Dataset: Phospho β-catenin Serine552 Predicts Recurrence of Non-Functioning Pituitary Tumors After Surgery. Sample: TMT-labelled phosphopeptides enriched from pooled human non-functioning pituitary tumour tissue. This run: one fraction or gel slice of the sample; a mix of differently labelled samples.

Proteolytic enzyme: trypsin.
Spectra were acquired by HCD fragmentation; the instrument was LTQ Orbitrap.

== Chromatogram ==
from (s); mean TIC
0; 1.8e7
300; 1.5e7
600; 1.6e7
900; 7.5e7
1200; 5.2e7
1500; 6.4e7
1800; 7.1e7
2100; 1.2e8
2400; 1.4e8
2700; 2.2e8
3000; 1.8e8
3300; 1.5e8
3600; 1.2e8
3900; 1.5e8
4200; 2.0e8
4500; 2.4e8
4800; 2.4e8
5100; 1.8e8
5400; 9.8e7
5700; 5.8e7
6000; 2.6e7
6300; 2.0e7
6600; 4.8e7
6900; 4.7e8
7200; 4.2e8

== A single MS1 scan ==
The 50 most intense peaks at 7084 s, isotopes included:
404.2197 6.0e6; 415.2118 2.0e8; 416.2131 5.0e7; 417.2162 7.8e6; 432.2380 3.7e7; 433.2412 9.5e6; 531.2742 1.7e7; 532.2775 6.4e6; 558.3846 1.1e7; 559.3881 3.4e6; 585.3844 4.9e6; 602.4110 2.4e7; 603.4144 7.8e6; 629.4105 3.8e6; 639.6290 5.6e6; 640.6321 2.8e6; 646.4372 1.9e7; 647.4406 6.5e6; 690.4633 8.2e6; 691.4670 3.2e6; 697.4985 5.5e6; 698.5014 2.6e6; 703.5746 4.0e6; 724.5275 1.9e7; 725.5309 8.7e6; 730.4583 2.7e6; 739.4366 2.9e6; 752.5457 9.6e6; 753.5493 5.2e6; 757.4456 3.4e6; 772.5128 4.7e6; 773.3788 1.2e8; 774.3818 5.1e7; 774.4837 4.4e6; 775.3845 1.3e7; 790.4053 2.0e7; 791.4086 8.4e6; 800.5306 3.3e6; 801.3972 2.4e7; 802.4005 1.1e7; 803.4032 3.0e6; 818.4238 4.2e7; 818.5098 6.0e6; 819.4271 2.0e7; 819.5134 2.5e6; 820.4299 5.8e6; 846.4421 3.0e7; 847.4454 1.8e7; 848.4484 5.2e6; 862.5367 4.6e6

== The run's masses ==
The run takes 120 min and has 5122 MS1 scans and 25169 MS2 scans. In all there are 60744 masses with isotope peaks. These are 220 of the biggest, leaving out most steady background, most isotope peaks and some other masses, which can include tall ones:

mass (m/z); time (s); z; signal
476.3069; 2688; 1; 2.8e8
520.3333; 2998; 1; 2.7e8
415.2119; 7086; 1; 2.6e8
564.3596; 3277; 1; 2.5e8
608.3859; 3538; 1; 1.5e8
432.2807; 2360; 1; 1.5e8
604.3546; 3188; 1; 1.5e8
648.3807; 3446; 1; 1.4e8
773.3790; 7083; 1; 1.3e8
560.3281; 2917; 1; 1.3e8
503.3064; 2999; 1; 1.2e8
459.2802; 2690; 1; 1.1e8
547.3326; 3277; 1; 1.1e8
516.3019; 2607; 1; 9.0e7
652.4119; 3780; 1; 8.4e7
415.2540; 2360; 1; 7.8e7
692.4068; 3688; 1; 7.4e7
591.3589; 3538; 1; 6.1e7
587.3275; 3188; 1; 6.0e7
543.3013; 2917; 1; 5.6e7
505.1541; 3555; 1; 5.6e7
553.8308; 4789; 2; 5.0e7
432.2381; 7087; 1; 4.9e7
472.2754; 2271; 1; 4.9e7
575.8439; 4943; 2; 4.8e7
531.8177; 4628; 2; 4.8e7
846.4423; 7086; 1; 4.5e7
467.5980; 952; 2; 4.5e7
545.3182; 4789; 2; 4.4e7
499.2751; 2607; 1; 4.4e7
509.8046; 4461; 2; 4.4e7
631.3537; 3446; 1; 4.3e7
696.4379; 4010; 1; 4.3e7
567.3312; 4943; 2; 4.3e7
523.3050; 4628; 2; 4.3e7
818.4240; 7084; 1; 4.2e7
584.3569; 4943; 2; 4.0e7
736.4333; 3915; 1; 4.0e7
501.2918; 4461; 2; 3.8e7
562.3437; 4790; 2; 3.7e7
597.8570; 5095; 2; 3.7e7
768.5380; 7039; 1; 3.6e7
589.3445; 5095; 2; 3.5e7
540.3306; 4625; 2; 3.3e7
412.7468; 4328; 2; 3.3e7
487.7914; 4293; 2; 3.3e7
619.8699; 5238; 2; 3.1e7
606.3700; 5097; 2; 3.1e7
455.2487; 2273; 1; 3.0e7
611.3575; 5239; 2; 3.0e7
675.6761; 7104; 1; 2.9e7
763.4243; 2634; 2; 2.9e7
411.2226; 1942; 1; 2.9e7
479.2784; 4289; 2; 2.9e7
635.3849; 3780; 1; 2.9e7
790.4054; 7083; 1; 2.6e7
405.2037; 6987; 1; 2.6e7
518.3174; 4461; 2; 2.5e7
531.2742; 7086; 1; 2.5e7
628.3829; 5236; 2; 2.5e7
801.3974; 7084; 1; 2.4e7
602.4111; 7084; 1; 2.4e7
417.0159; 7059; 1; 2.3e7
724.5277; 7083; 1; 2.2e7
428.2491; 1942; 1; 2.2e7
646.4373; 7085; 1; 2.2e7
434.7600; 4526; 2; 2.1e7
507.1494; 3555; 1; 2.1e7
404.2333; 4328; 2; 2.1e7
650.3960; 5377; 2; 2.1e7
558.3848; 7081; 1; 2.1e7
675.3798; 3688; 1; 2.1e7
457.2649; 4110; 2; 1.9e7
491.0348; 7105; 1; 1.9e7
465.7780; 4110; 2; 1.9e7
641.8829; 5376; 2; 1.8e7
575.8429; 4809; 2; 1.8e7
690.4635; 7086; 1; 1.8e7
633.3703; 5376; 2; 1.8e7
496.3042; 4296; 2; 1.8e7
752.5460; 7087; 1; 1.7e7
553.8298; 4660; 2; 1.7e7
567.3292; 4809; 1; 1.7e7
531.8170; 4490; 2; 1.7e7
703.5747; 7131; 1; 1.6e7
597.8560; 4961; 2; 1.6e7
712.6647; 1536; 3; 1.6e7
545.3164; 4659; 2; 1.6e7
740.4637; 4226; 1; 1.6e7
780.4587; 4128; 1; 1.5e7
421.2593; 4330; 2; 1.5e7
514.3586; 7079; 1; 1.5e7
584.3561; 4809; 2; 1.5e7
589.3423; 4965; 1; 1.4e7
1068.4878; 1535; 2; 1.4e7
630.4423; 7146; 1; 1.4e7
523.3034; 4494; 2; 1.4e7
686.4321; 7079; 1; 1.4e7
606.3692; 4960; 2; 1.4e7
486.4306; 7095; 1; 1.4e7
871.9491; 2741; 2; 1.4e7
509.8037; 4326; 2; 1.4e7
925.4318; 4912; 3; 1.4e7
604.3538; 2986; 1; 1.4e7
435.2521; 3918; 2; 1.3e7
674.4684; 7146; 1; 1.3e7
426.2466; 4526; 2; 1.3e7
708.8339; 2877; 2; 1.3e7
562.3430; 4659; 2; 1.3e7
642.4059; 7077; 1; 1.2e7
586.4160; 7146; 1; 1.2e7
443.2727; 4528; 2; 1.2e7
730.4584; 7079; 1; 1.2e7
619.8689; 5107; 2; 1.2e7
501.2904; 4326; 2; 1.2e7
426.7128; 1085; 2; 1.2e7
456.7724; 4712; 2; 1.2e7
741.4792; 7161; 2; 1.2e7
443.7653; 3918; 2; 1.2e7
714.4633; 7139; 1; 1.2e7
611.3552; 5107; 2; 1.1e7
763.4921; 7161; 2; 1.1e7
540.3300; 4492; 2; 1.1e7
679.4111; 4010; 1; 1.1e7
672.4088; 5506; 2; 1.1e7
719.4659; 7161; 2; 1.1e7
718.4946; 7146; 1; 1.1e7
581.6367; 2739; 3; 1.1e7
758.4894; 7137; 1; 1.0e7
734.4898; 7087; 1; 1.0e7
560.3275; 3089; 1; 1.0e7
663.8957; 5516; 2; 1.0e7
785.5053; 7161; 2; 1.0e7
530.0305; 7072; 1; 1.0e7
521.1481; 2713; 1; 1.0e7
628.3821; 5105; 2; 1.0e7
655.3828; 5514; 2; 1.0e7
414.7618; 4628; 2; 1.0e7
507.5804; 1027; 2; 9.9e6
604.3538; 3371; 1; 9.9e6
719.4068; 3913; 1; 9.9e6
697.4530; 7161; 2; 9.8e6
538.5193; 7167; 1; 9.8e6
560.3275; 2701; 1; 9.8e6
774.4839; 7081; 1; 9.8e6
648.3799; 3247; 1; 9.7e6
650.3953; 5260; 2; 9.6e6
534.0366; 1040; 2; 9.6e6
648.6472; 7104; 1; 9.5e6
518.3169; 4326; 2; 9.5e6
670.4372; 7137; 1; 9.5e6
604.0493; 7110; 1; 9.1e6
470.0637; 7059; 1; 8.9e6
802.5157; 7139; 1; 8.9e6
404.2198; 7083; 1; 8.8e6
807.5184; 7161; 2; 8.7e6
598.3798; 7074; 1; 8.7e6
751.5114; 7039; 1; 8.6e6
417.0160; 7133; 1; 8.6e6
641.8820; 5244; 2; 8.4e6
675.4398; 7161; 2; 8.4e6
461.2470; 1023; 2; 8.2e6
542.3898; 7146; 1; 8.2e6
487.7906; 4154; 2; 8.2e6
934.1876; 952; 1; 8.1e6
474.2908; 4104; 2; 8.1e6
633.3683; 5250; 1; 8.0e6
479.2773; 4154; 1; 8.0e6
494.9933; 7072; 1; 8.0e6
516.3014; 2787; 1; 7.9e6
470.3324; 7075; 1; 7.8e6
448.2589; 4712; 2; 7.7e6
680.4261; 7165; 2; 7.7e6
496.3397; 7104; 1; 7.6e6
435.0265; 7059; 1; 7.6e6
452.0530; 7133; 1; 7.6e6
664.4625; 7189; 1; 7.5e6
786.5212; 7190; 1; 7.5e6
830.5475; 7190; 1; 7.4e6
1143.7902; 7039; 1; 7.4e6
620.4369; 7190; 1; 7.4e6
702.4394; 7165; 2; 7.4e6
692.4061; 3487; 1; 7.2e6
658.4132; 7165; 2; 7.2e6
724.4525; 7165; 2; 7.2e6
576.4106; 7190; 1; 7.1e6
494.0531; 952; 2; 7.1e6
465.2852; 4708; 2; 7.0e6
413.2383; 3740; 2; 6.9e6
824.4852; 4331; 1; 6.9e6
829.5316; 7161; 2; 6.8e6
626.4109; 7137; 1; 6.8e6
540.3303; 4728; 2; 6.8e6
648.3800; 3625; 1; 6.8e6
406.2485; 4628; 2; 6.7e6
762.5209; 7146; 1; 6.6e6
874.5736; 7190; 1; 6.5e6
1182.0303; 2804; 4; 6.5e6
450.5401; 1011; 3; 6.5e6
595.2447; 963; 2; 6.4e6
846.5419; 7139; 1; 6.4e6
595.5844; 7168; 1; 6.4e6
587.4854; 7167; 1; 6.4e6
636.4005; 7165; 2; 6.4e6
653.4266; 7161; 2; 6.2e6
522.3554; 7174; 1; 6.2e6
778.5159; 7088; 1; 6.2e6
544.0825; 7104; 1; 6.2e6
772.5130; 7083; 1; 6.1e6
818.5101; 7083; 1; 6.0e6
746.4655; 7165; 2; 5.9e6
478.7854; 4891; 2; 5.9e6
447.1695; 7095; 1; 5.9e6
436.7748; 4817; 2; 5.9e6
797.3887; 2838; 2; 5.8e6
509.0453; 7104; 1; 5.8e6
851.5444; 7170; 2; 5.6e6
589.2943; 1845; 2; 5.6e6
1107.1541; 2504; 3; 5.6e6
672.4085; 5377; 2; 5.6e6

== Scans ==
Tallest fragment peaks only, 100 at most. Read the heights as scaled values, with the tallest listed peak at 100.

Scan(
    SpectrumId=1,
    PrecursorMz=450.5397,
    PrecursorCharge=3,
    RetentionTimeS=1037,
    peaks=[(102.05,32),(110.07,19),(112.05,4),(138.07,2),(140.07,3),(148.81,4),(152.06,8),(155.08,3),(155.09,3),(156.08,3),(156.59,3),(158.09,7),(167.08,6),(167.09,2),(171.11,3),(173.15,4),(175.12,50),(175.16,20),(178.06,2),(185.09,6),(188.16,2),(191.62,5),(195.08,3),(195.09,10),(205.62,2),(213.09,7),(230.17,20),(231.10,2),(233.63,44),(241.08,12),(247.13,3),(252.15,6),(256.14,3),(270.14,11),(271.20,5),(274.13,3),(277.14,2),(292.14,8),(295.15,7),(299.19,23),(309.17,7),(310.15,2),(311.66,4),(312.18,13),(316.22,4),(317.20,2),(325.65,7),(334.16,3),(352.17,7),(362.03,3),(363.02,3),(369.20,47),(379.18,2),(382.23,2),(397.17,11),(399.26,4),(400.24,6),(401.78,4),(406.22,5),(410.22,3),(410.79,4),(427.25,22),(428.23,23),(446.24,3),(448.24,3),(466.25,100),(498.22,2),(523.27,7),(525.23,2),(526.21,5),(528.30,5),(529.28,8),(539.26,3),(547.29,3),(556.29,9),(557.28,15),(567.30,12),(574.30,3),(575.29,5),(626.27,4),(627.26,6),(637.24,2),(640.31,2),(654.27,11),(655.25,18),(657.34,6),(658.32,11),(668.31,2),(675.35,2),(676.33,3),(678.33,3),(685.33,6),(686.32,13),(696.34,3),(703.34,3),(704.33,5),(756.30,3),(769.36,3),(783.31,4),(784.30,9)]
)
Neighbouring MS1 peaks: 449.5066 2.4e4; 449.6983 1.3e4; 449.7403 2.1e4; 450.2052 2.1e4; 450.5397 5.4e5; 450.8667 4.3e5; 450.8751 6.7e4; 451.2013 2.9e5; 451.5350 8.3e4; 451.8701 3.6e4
Peptide call: [TMT6plex]-S[Phospho]QEETPGHR - firm
Source protein: Neurosecretory protein VGF (VGF, O15240)
Assigned peaks:
102.05	imm(E)
110.07	imm(H)
155.08	int(PG)
156.59	y(2)^2+
158.09	y(1)-17
167.09	int(GH-28)
175.12	y(1)
195.09	int(GH)
213.09	int(ET-18)
230.17	tag ion
231.10	int(ET)
233.63	y(4)^2+
292.14	int(PGH)
295.15	y(2)-17
312.18	y(2)
352.17	y(3)-17
369.20	y(3)
397.17	b(1)
427.25	b(2)-98
448.24	y(4)-18
466.25	y(4)
525.23	b(2)
539.26	b(8)-98^2+
556.29	b(3)-98
567.30	y(5)
626.27	a(3)
637.24	b(3)-17
654.27	b(3)
678.33	y(6)-18
685.33	b(4)-98
696.34	y(6)
783.31	b(4)

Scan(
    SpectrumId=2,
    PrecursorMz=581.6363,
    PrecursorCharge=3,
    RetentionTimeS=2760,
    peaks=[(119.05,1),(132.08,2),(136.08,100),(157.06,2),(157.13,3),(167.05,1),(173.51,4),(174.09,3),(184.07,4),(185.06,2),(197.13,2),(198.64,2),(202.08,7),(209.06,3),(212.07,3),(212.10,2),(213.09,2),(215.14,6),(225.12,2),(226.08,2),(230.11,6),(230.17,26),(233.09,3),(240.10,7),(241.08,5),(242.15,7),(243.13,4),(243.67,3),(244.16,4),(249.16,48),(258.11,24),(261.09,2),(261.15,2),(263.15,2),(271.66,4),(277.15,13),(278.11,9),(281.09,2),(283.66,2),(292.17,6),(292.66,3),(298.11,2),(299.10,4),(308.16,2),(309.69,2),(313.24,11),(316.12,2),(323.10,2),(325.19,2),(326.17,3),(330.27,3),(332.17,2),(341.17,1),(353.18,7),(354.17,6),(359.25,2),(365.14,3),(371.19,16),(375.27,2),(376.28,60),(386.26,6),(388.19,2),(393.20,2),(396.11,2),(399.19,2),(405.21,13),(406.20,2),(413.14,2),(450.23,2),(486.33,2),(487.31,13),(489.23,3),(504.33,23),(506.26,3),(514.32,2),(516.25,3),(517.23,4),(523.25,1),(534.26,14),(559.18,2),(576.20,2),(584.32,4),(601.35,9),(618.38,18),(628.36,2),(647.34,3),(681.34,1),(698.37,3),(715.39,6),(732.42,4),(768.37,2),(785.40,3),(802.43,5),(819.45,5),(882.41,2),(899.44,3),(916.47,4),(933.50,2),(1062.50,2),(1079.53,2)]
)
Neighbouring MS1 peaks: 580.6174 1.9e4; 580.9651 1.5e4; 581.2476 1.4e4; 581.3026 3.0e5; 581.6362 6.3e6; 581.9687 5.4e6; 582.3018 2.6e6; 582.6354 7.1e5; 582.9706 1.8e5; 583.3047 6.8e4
Peptide call: YLQEIYNSNNQK[TMT6plex] - firm
Source protein: Fibrinogen gamma chain (FGG, P02679)
Assigned peaks:
136.08	imm(Y)
174.09	int(NS-28)
184.07	int(NS-18)
202.08	int(NS)
215.14	int(EI-28)
225.12	int(EI-18)
230.11	int(QE-28)
230.17	tag ion
240.10	int(QE-18)
242.15	int(LQ)
243.13	int(EI)
244.16	y(2)-17^2+
249.16	a(2)
258.11	int(QE)
277.15	b(2)
278.11	int(YN)
298.11	int(NSN-18)
309.69	y(3)^2+
316.12	int(NSN)
353.18	int(LQE-18)
359.25	y(1)-17
365.14	int(YNS)
371.19	int(LQE)
376.28	y(1)
388.19	b(3)-17
405.21	b(3)
406.20	int(EIY)
486.33	y(2)-18
487.31	y(2)-17
504.33	y(2)
506.26	a(4)
516.25	b(4)-18
517.23	b(4)-17
534.26	b(4)
601.35	y(3)-17
618.38	y(3)
647.34	b(5)
715.39	y(4)-17
732.42	y(4)
802.43	y(5)-17
819.45	y(5)
916.47	y(6)-17
933.50	y(6)
1079.53	y(7)-17

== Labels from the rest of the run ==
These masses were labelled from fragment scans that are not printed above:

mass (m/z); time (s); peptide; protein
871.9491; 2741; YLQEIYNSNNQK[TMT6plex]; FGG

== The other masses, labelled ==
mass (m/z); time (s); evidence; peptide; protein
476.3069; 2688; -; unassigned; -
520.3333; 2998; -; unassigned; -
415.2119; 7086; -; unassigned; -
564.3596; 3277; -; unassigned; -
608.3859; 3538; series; likely a PEG-type polymer or detergent, in a series 44.026 Da apart in neutral mass; -
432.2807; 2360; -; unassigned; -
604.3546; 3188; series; likely a PEG-type polymer or detergent, in a series 44.026 Da apart in neutral mass; -
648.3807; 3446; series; likely a PEG-type polymer or detergent, in a series 44.026 Da apart in neutral mass; -
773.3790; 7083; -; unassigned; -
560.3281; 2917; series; likely a PEG-type polymer or detergent, in a series 44.026 Da apart in neutral mass; -
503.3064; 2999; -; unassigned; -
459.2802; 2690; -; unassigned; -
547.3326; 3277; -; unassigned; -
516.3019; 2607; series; likely a PEG-type polymer or detergent, in a series 44.026 Da apart in neutral mass; -
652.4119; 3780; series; likely a PEG-type polymer or detergent, in a series 44.026 Da apart in neutral mass; -
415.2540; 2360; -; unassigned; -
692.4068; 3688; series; likely a PEG-type polymer or detergent, in a series 44.026 Da apart in neutral mass; -
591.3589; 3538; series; likely a PEG-type polymer or detergent, in a series 44.026 Da apart in neutral mass; -
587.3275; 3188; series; likely a PEG-type polymer or detergent, in a series 44.026 Da apart in neutral mass; -
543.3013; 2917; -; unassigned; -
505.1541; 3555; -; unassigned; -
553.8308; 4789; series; likely a PEG-type polymer or detergent, in a series 44.026 Da apart in neutral mass; -
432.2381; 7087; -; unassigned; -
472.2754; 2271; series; likely a PEG-type polymer or detergent, in a series 44.026 Da apart in neutral mass; -
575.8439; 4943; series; likely a PEG-type polymer or detergent, in a series 44.026 Da apart in neutral mass; -
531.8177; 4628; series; likely a PEG-type polymer or detergent, in a series 44.026 Da apart in neutral mass; -
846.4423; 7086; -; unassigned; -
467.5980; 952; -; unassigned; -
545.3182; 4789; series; likely a PEG-type polymer or detergent, in a series 44.026 Da apart in neutral mass; -
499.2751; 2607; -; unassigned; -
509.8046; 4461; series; likely a PEG-type polymer or detergent, in a series 44.026 Da apart in neutral mass; -
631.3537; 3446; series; likely a PEG-type polymer or detergent, in a series 44.026 Da apart in neutral mass; -
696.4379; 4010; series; likely a PEG-type polymer or detergent, in a series 44.026 Da apart in neutral mass; -
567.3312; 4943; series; likely a PEG-type polymer or detergent, in a series 44.026 Da apart in neutral mass; -
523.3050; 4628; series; likely a PEG-type polymer or detergent, in a series 44.026 Da apart in neutral mass; -
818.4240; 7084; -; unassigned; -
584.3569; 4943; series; likely a PEG-type polymer or detergent, in a series 44.026 Da apart in neutral mass; -
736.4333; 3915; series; likely a PEG-type polymer or detergent, in a series 44.026 Da apart in neutral mass; -
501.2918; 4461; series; likely a PEG-type polymer or detergent, in a series 44.026 Da apart in neutral mass; -
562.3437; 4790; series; likely a PEG-type polymer or detergent, in a series 44.026 Da apart in neutral mass; -
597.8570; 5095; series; likely a PEG-type polymer or detergent, in a series 44.026 Da apart in neutral mass; -
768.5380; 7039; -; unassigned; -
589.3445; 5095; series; likely a PEG-type polymer or detergent, in a series 44.026 Da apart in neutral mass; -
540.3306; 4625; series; likely a PEG-type polymer or detergent, in a series 44.026 Da apart in neutral mass; -
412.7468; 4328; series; likely a PEG-type polymer or detergent, in a series 44.026 Da apart in neutral mass; -
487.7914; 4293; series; likely a PEG-type polymer or detergent, in a series 44.026 Da apart in neutral mass; -
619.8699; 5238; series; likely a PEG-type polymer or detergent, in a series 44.026 Da apart in neutral mass; -
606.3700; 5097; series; likely a PEG-type polymer or detergent, in a series 44.026 Da apart in neutral mass; -
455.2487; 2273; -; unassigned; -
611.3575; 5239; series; likely a PEG-type polymer or detergent, in a series 44.026 Da apart in neutral mass; -
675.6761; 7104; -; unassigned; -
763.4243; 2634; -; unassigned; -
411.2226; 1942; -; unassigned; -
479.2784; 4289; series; likely a PEG-type polymer or detergent, in a series 44.026 Da apart in neutral mass; -
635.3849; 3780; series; likely a PEG-type polymer or detergent, in a series 44.026 Da apart in neutral mass; -
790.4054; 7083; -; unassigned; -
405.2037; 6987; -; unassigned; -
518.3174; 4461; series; likely a PEG-type polymer or detergent, in a series 44.026 Da apart in neutral mass; -
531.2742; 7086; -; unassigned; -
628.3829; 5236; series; likely a PEG-type polymer or detergent, in a series 44.026 Da apart in neutral mass; -
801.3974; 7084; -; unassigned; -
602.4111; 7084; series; likely a PEG-type polymer or detergent, in a series 44.026 Da apart in neutral mass; -
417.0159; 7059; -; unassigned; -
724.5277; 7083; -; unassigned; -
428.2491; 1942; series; likely a PEG-type polymer or detergent, in a series 44.026 Da apart in neutral mass; -
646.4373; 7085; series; likely a PEG-type polymer or detergent, in a series 44.026 Da apart in neutral mass; -
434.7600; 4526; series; likely a PEG-type polymer or detergent, in a series 44.026 Da apart in neutral mass; -
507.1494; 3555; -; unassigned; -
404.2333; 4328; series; likely a PEG-type polymer or detergent, in a series 44.026 Da apart in neutral mass; -
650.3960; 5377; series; likely a PEG-type polymer or detergent, in a series 44.026 Da apart in neutral mass; -
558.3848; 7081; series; likely a PEG-type polymer or detergent, in a series 44.026 Da apart in neutral mass; -
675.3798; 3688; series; likely a PEG-type polymer or detergent, in a series 44.026 Da apart in neutral mass; -
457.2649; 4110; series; likely a PEG-type polymer or detergent, in a series 44.026 Da apart in neutral mass; -
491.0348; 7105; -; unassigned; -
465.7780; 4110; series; likely a PEG-type polymer or detergent, in a series 44.026 Da apart in neutral mass; -
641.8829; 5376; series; likely a PEG-type polymer or detergent, in a series 44.026 Da apart in neutral mass; -
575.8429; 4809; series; likely a PEG-type polymer or detergent, in a series 44.026 Da apart in neutral mass; -
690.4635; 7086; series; likely a PEG-type polymer or detergent, in a series 44.026 Da apart in neutral mass; -
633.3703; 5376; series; likely a PEG-type polymer or detergent, in a series 44.026 Da apart in neutral mass; -
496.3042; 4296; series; likely a PEG-type polymer or detergent, in a series 44.026 Da apart in neutral mass; -
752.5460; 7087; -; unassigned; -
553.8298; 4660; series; likely a PEG-type polymer or detergent, in a series 44.026 Da apart in neutral mass; -
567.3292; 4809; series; likely a PEG-type polymer or detergent, in a series 44.026 Da apart in neutral mass; -
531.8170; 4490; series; likely a PEG-type polymer or detergent, in a series 44.026 Da apart in neutral mass; -
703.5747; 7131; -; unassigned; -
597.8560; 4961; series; likely a PEG-type polymer or detergent, in a series 44.026 Da apart in neutral mass; -
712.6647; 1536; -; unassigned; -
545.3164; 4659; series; likely a PEG-type polymer or detergent, in a series 44.026 Da apart in neutral mass; -
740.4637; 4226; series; likely a PEG-type polymer or detergent, in a series 44.026 Da apart in neutral mass; -
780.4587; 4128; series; likely a PEG-type polymer or detergent, in a series 44.026 Da apart in neutral mass; -
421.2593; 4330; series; likely a PEG-type polymer or detergent, in a series 44.026 Da apart in neutral mass; -
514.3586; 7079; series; likely a PEG-type polymer or detergent, in a series 44.026 Da apart in neutral mass; -
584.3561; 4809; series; likely a PEG-type polymer or detergent, in a series 44.026 Da apart in neutral mass; -
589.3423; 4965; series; likely a PEG-type polymer or detergent, in a series 44.026 Da apart in neutral mass; -
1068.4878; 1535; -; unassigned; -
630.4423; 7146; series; likely a PEG-type polymer or detergent, in a series 44.026 Da apart in neutral mass; -
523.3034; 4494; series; likely a PEG-type polymer or detergent, in a series 44.026 Da apart in neutral mass; -
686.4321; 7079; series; likely a PEG-type polymer or detergent, in a series 44.026 Da apart in neutral mass; -
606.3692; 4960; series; likely a PEG-type polymer or detergent, in a series 44.026 Da apart in neutral mass; -
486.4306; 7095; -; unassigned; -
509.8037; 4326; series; likely a PEG-type polymer or detergent, in a series 44.026 Da apart in neutral mass; -
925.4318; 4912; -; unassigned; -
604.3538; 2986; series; likely a PEG-type polymer or detergent, in a series 44.026 Da apart in neutral mass; -
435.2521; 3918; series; likely a PEG-type polymer or detergent, in a series 44.026 Da apart in neutral mass; -
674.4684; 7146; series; likely a PEG-type polymer or detergent, in a series 44.026 Da apart in neutral mass; -
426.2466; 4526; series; likely a PEG-type polymer or detergent, in a series 44.026 Da apart in neutral mass; -
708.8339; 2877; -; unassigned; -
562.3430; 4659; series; likely a PEG-type polymer or detergent, in a series 44.026 Da apart in neutral mass; -
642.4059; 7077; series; likely a PEG-type polymer or detergent, in a series 44.026 Da apart in neutral mass; -
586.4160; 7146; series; likely a PEG-type polymer or detergent, in a series 44.026 Da apart in neutral mass; -
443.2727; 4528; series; likely a PEG-type polymer or detergent, in a series 44.026 Da apart in neutral mass; -
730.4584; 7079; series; likely a PEG-type polymer or detergent, in a series 44.026 Da apart in neutral mass; -
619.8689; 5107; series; likely a PEG-type polymer or detergent, in a series 44.026 Da apart in neutral mass; -
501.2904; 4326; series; likely a PEG-type polymer or detergent, in a series 44.026 Da apart in neutral mass; -
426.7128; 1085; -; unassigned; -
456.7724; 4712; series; likely a PEG-type polymer or detergent, in a series 44.026 Da apart in neutral mass; -
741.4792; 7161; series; likely a PEG-type polymer or detergent, in a series 44.026 Da apart in neutral mass; -
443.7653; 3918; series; likely a PEG-type polymer or detergent, in a series 44.026 Da apart in neutral mass; -
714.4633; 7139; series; likely a PEG-type polymer or detergent, in a series 44.026 Da apart in neutral mass; -
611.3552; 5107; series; likely a PEG-type polymer or detergent, in a series 44.026 Da apart in neutral mass; -
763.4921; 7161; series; likely a PEG-type polymer or detergent, in a series 44.026 Da apart in neutral mass; -
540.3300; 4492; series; likely a PEG-type polymer or detergent, in a series 44.026 Da apart in neutral mass; -
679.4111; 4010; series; likely a PEG-type polymer or detergent, in a series 44.026 Da apart in neutral mass; -
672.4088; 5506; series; likely a PEG-type polymer or detergent, in a series 44.026 Da apart in neutral mass; -
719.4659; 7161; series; likely a PEG-type polymer or detergent, in a series 44.026 Da apart in neutral mass; -
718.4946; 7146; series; likely a PEG-type polymer or detergent, in a series 44.026 Da apart in neutral mass; -
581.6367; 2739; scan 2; YLQEIYNSNNQK[TMT6plex]; FGG
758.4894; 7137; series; likely a PEG-type polymer or detergent, in a series 44.026 Da apart in neutral mass; -
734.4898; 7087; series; likely a PEG-type polymer or detergent, in a series 44.026 Da apart in neutral mass; -
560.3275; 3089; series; likely a PEG-type polymer or detergent, in a series 44.026 Da apart in neutral mass; -
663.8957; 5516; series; likely a PEG-type polymer or detergent, in a series 44.026 Da apart in neutral mass; -
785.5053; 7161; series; likely a PEG-type polymer or detergent, in a series 44.026 Da apart in neutral mass; -
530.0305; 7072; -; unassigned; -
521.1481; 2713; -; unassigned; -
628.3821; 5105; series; likely a PEG-type polymer or detergent, in a series 44.026 Da apart in neutral mass; -
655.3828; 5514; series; likely a PEG-type polymer or detergent, in a series 44.026 Da apart in neutral mass; -
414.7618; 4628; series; likely a PEG-type polymer or detergent, in a series 44.026 Da apart in neutral mass; -
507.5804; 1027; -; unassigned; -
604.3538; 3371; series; likely a PEG-type polymer or detergent, in a series 44.026 Da apart in neutral mass; -
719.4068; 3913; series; likely a PEG-type polymer or detergent, in a series 44.026 Da apart in neutral mass; -
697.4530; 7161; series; likely a PEG-type polymer or detergent, in a series 44.026 Da apart in neutral mass; -
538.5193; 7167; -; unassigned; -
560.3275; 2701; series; likely a PEG-type polymer or detergent, in a series 44.026 Da apart in neutral mass; -
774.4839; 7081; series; likely a PEG-type polymer or detergent, in a series 44.026 Da apart in neutral mass; -
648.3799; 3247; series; likely a PEG-type polymer or detergent, in a series 44.026 Da apart in neutral mass; -
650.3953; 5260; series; likely a PEG-type polymer or detergent, in a series 44.026 Da apart in neutral mass; -
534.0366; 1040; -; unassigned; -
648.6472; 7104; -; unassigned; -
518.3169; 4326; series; likely a PEG-type polymer or detergent, in a series 44.026 Da apart in neutral mass; -
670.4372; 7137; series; likely a PEG-type polymer or detergent, in a series 44.026 Da apart in neutral mass; -
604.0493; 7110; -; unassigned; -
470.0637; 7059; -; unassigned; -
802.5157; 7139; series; likely a PEG-type polymer or detergent, in a series 44.026 Da apart in neutral mass; -
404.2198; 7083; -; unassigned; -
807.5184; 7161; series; likely a PEG-type polymer or detergent, in a series 44.026 Da apart in neutral mass; -
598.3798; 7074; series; likely a PEG-type polymer or detergent, in a series 44.026 Da apart in neutral mass; -
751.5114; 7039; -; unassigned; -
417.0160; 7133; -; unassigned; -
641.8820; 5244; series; likely a PEG-type polymer or detergent, in a series 44.026 Da apart in neutral mass; -
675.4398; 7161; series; likely a PEG-type polymer or detergent, in a series 44.026 Da apart in neutral mass; -
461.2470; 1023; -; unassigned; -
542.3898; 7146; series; likely a PEG-type polymer or detergent, in a series 44.026 Da apart in neutral mass; -
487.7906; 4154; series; likely a PEG-type polymer or detergent, in a series 44.026 Da apart in neutral mass; -
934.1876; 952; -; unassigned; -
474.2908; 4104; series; likely a PEG-type polymer or detergent, in a series 44.026 Da apart in neutral mass; -
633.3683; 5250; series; likely a PEG-type polymer or detergent, in a series 44.026 Da apart in neutral mass; -
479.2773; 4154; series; likely a PEG-type polymer or detergent, in a series 44.026 Da apart in neutral mass; -
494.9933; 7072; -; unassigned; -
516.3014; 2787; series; likely a PEG-type polymer or detergent, in a series 44.026 Da apart in neutral mass; -
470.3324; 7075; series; likely a PEG-type polymer or detergent, in a series 44.026 Da apart in neutral mass; -
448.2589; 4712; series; likely a PEG-type polymer or detergent, in a series 44.026 Da apart in neutral mass; -
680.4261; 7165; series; likely a PEG-type polymer or detergent, in a series 44.026 Da apart in neutral mass; -
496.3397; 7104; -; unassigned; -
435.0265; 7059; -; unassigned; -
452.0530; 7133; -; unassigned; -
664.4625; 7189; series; likely a PEG-type polymer or detergent, in a series 44.026 Da apart in neutral mass; -
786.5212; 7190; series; likely a PEG-type polymer or detergent, in a series 44.026 Da apart in neutral mass; -
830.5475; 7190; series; likely a PEG-type polymer or detergent, in a series 44.026 Da apart in neutral mass; -
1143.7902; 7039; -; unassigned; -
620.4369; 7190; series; likely a PEG-type polymer or detergent, in a series 44.026 Da apart in neutral mass; -
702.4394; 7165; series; likely a PEG-type polymer or detergent, in a series 44.026 Da apart in neutral mass; -
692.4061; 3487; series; likely a PEG-type polymer or detergent, in a series 44.026 Da apart in neutral mass; -
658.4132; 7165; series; likely a PEG-type polymer or detergent, in a series 44.026 Da apart in neutral mass; -
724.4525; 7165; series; likely a PEG-type polymer or detergent, in a series 44.026 Da apart in neutral mass; -
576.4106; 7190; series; likely a PEG-type polymer or detergent, in a series 44.026 Da apart in neutral mass; -
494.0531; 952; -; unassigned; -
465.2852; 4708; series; likely a PEG-type polymer or detergent, in a series 44.026 Da apart in neutral mass; -
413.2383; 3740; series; likely a PEG-type polymer or detergent, in a series 44.026 Da apart in neutral mass; -
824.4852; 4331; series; likely a PEG-type polymer or detergent, in a series 44.026 Da apart in neutral mass; -
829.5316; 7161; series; likely a PEG-type polymer or detergent, in a series 44.026 Da apart in neutral mass; -
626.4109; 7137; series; likely a PEG-type polymer or detergent, in a series 44.026 Da apart in neutral mass; -
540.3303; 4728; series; likely a PEG-type polymer or detergent, in a series 44.026 Da apart in neutral mass; -
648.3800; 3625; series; likely a PEG-type polymer or detergent, in a series 44.026 Da apart in neutral mass; -
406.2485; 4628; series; likely a PEG-type polymer or detergent, in a series 44.026 Da apart in neutral mass; -
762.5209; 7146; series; likely a PEG-type polymer or detergent, in a series 44.026 Da apart in neutral mass; -
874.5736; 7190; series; likely a PEG-type polymer or detergent, in a series 44.026 Da apart in neutral mass; -
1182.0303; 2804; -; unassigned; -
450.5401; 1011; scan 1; [TMT6plex]-S[Phospho]QEETPGHR; VGF
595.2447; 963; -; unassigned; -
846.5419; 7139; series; likely a PEG-type polymer or detergent, in a series 44.026 Da apart in neutral mass; -
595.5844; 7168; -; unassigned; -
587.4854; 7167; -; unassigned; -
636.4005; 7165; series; likely a PEG-type polymer or detergent, in a series 44.026 Da apart in neutral mass; -
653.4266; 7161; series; likely a PEG-type polymer or detergent, in a series 44.026 Da apart in neutral mass; -
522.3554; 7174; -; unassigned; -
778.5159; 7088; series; likely a PEG-type polymer or detergent, in a series 44.026 Da apart in neutral mass; -
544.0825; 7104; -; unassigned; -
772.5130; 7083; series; likely a PEG-type polymer or detergent, in a series 44.026 Da apart in neutral mass; -
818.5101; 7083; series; likely a PEG-type polymer or detergent, in a series 44.026 Da apart in neutral mass; -
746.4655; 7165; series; likely a PEG-type polymer or detergent, in a series 44.026 Da apart in neutral mass; -
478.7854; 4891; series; likely a PEG-type polymer or detergent, in a series 44.026 Da apart in neutral mass; -
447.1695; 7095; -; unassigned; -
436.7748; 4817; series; likely a PEG-type polymer or detergent, in a series 44.026 Da apart in neutral mass; -
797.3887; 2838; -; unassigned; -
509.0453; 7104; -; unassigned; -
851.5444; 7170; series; likely a PEG-type polymer or detergent, in a series 44.026 Da apart in neutral mass; -
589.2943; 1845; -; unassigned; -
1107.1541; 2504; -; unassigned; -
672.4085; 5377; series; likely a PEG-type polymer or detergent, in a series 44.026 Da apart in neutral mass; -

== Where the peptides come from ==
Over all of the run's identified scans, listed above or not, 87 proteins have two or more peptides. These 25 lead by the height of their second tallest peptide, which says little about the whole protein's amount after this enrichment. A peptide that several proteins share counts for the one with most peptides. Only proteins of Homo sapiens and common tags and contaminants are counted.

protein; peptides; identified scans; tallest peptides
Albumin (ALB, P02768); 14; 34; 3.6e6 2.5e6 1.9e6
Serine/arginine-rich splicing factor 3 (SRSF3, P84103); 3; 5; 3.3e6 2.4e6 5.3e4
Serine protease 1 (PRSS1, P00760, Bos taurus), a common contaminant; 3; 27; 4.7e6 1.8e6 8.9e4
Serine/arginine repetitive matrix protein 2 (SRRM2, Q9UQ35); 12; 34; 2.6e6 1.7e6 1.6e6
Tubulin beta-4B chain (TUBB4B, P68371) (or a close relative); 2; 7; 3.6e6 1.3e6
Secretogranin-1 (CHGB, P05060); 7; 22; 1.1e6 9.6e5 3.9e5
Bcl-2-associated transcription factor 1 (BCLAF1, Q9NYF8); 6; 12; 1.8e6 9.2e5 1.3e5
Nuclear ubiquitous casein and cyclin-dependent kinase substrate 1 (NUCKS1, Q9H1E3); 6; 7; 6.3e5 5.5e5 2.2e5
Serine/arginine repetitive matrix protein 1 (SRRM1, Q8IYB3); 14; 26; 9.4e5 5.3e5 4.2e5
Haptoglobin (HP, P00738); 3; 5; 1.5e6 4.4e5 1.1e5
Apolipoprotein A-I (APOA1, P02647); 5; 11; 4.9e5 4.2e5 2.0e5
Fibrinogen gamma chain (FGG, P02679); 3; 31; 1.4e7 3.7e5 5.1e4
Heat shock protein HSP 90-beta (HSP90AB1, P08238); 3; 7; 1.1e6 3.6e5 9.7e4
Histone H2B type 1-D (H2BC5, P58876) (or a close relative); 3; 4; 9.6e5 3.6e5 2.0e5
Chromogranin-A (CHGA, P10645); 5; 15; 6.5e6 3.5e5 3.1e5
Nuclear mitotic apparatus protein 1 (NUMA1, Q14980); 3; 12; 1.2e6 3.2e5 1.8e5
Fibrinogen beta chain (FGB, P02675); 5; 7; 4.0e5 3.0e5 2.1e5
Hemopexin (HPX, P02790); 5; 9; 3.4e5 2.8e5 6.9e4
Transcription elongation factor A protein-like 3 (TCEAL3, Q969E4); 3; 5; 1.6e6 2.7e5 2.1e5
14-3-3 protein epsilon (YWHAE, P62258); 4; 17; 1.5e6 2.6e5 1.7e5
Ubiquitin carboxyl-terminal hydrolase 39 (USP39, Q53GS9); 4; 8; 2.7e5 2.4e5 1.7e5
Myosin-9 (MYH9, P35579); 4; 8; 3.2e5 2.4e5 1.6e5
TP53-binding protein 1 (TP53BP1, Q12888); 6; 21; 2.4e5 2.3e5 1.1e5
Serine/arginine-rich splicing factor 6 (SRSF6, Q13247); 3; 15; 3.4e6 2.2e5 3.2e4
Histone H1.10 (H1-10, Q92522); 2; 7; 4.9e5 2.0e5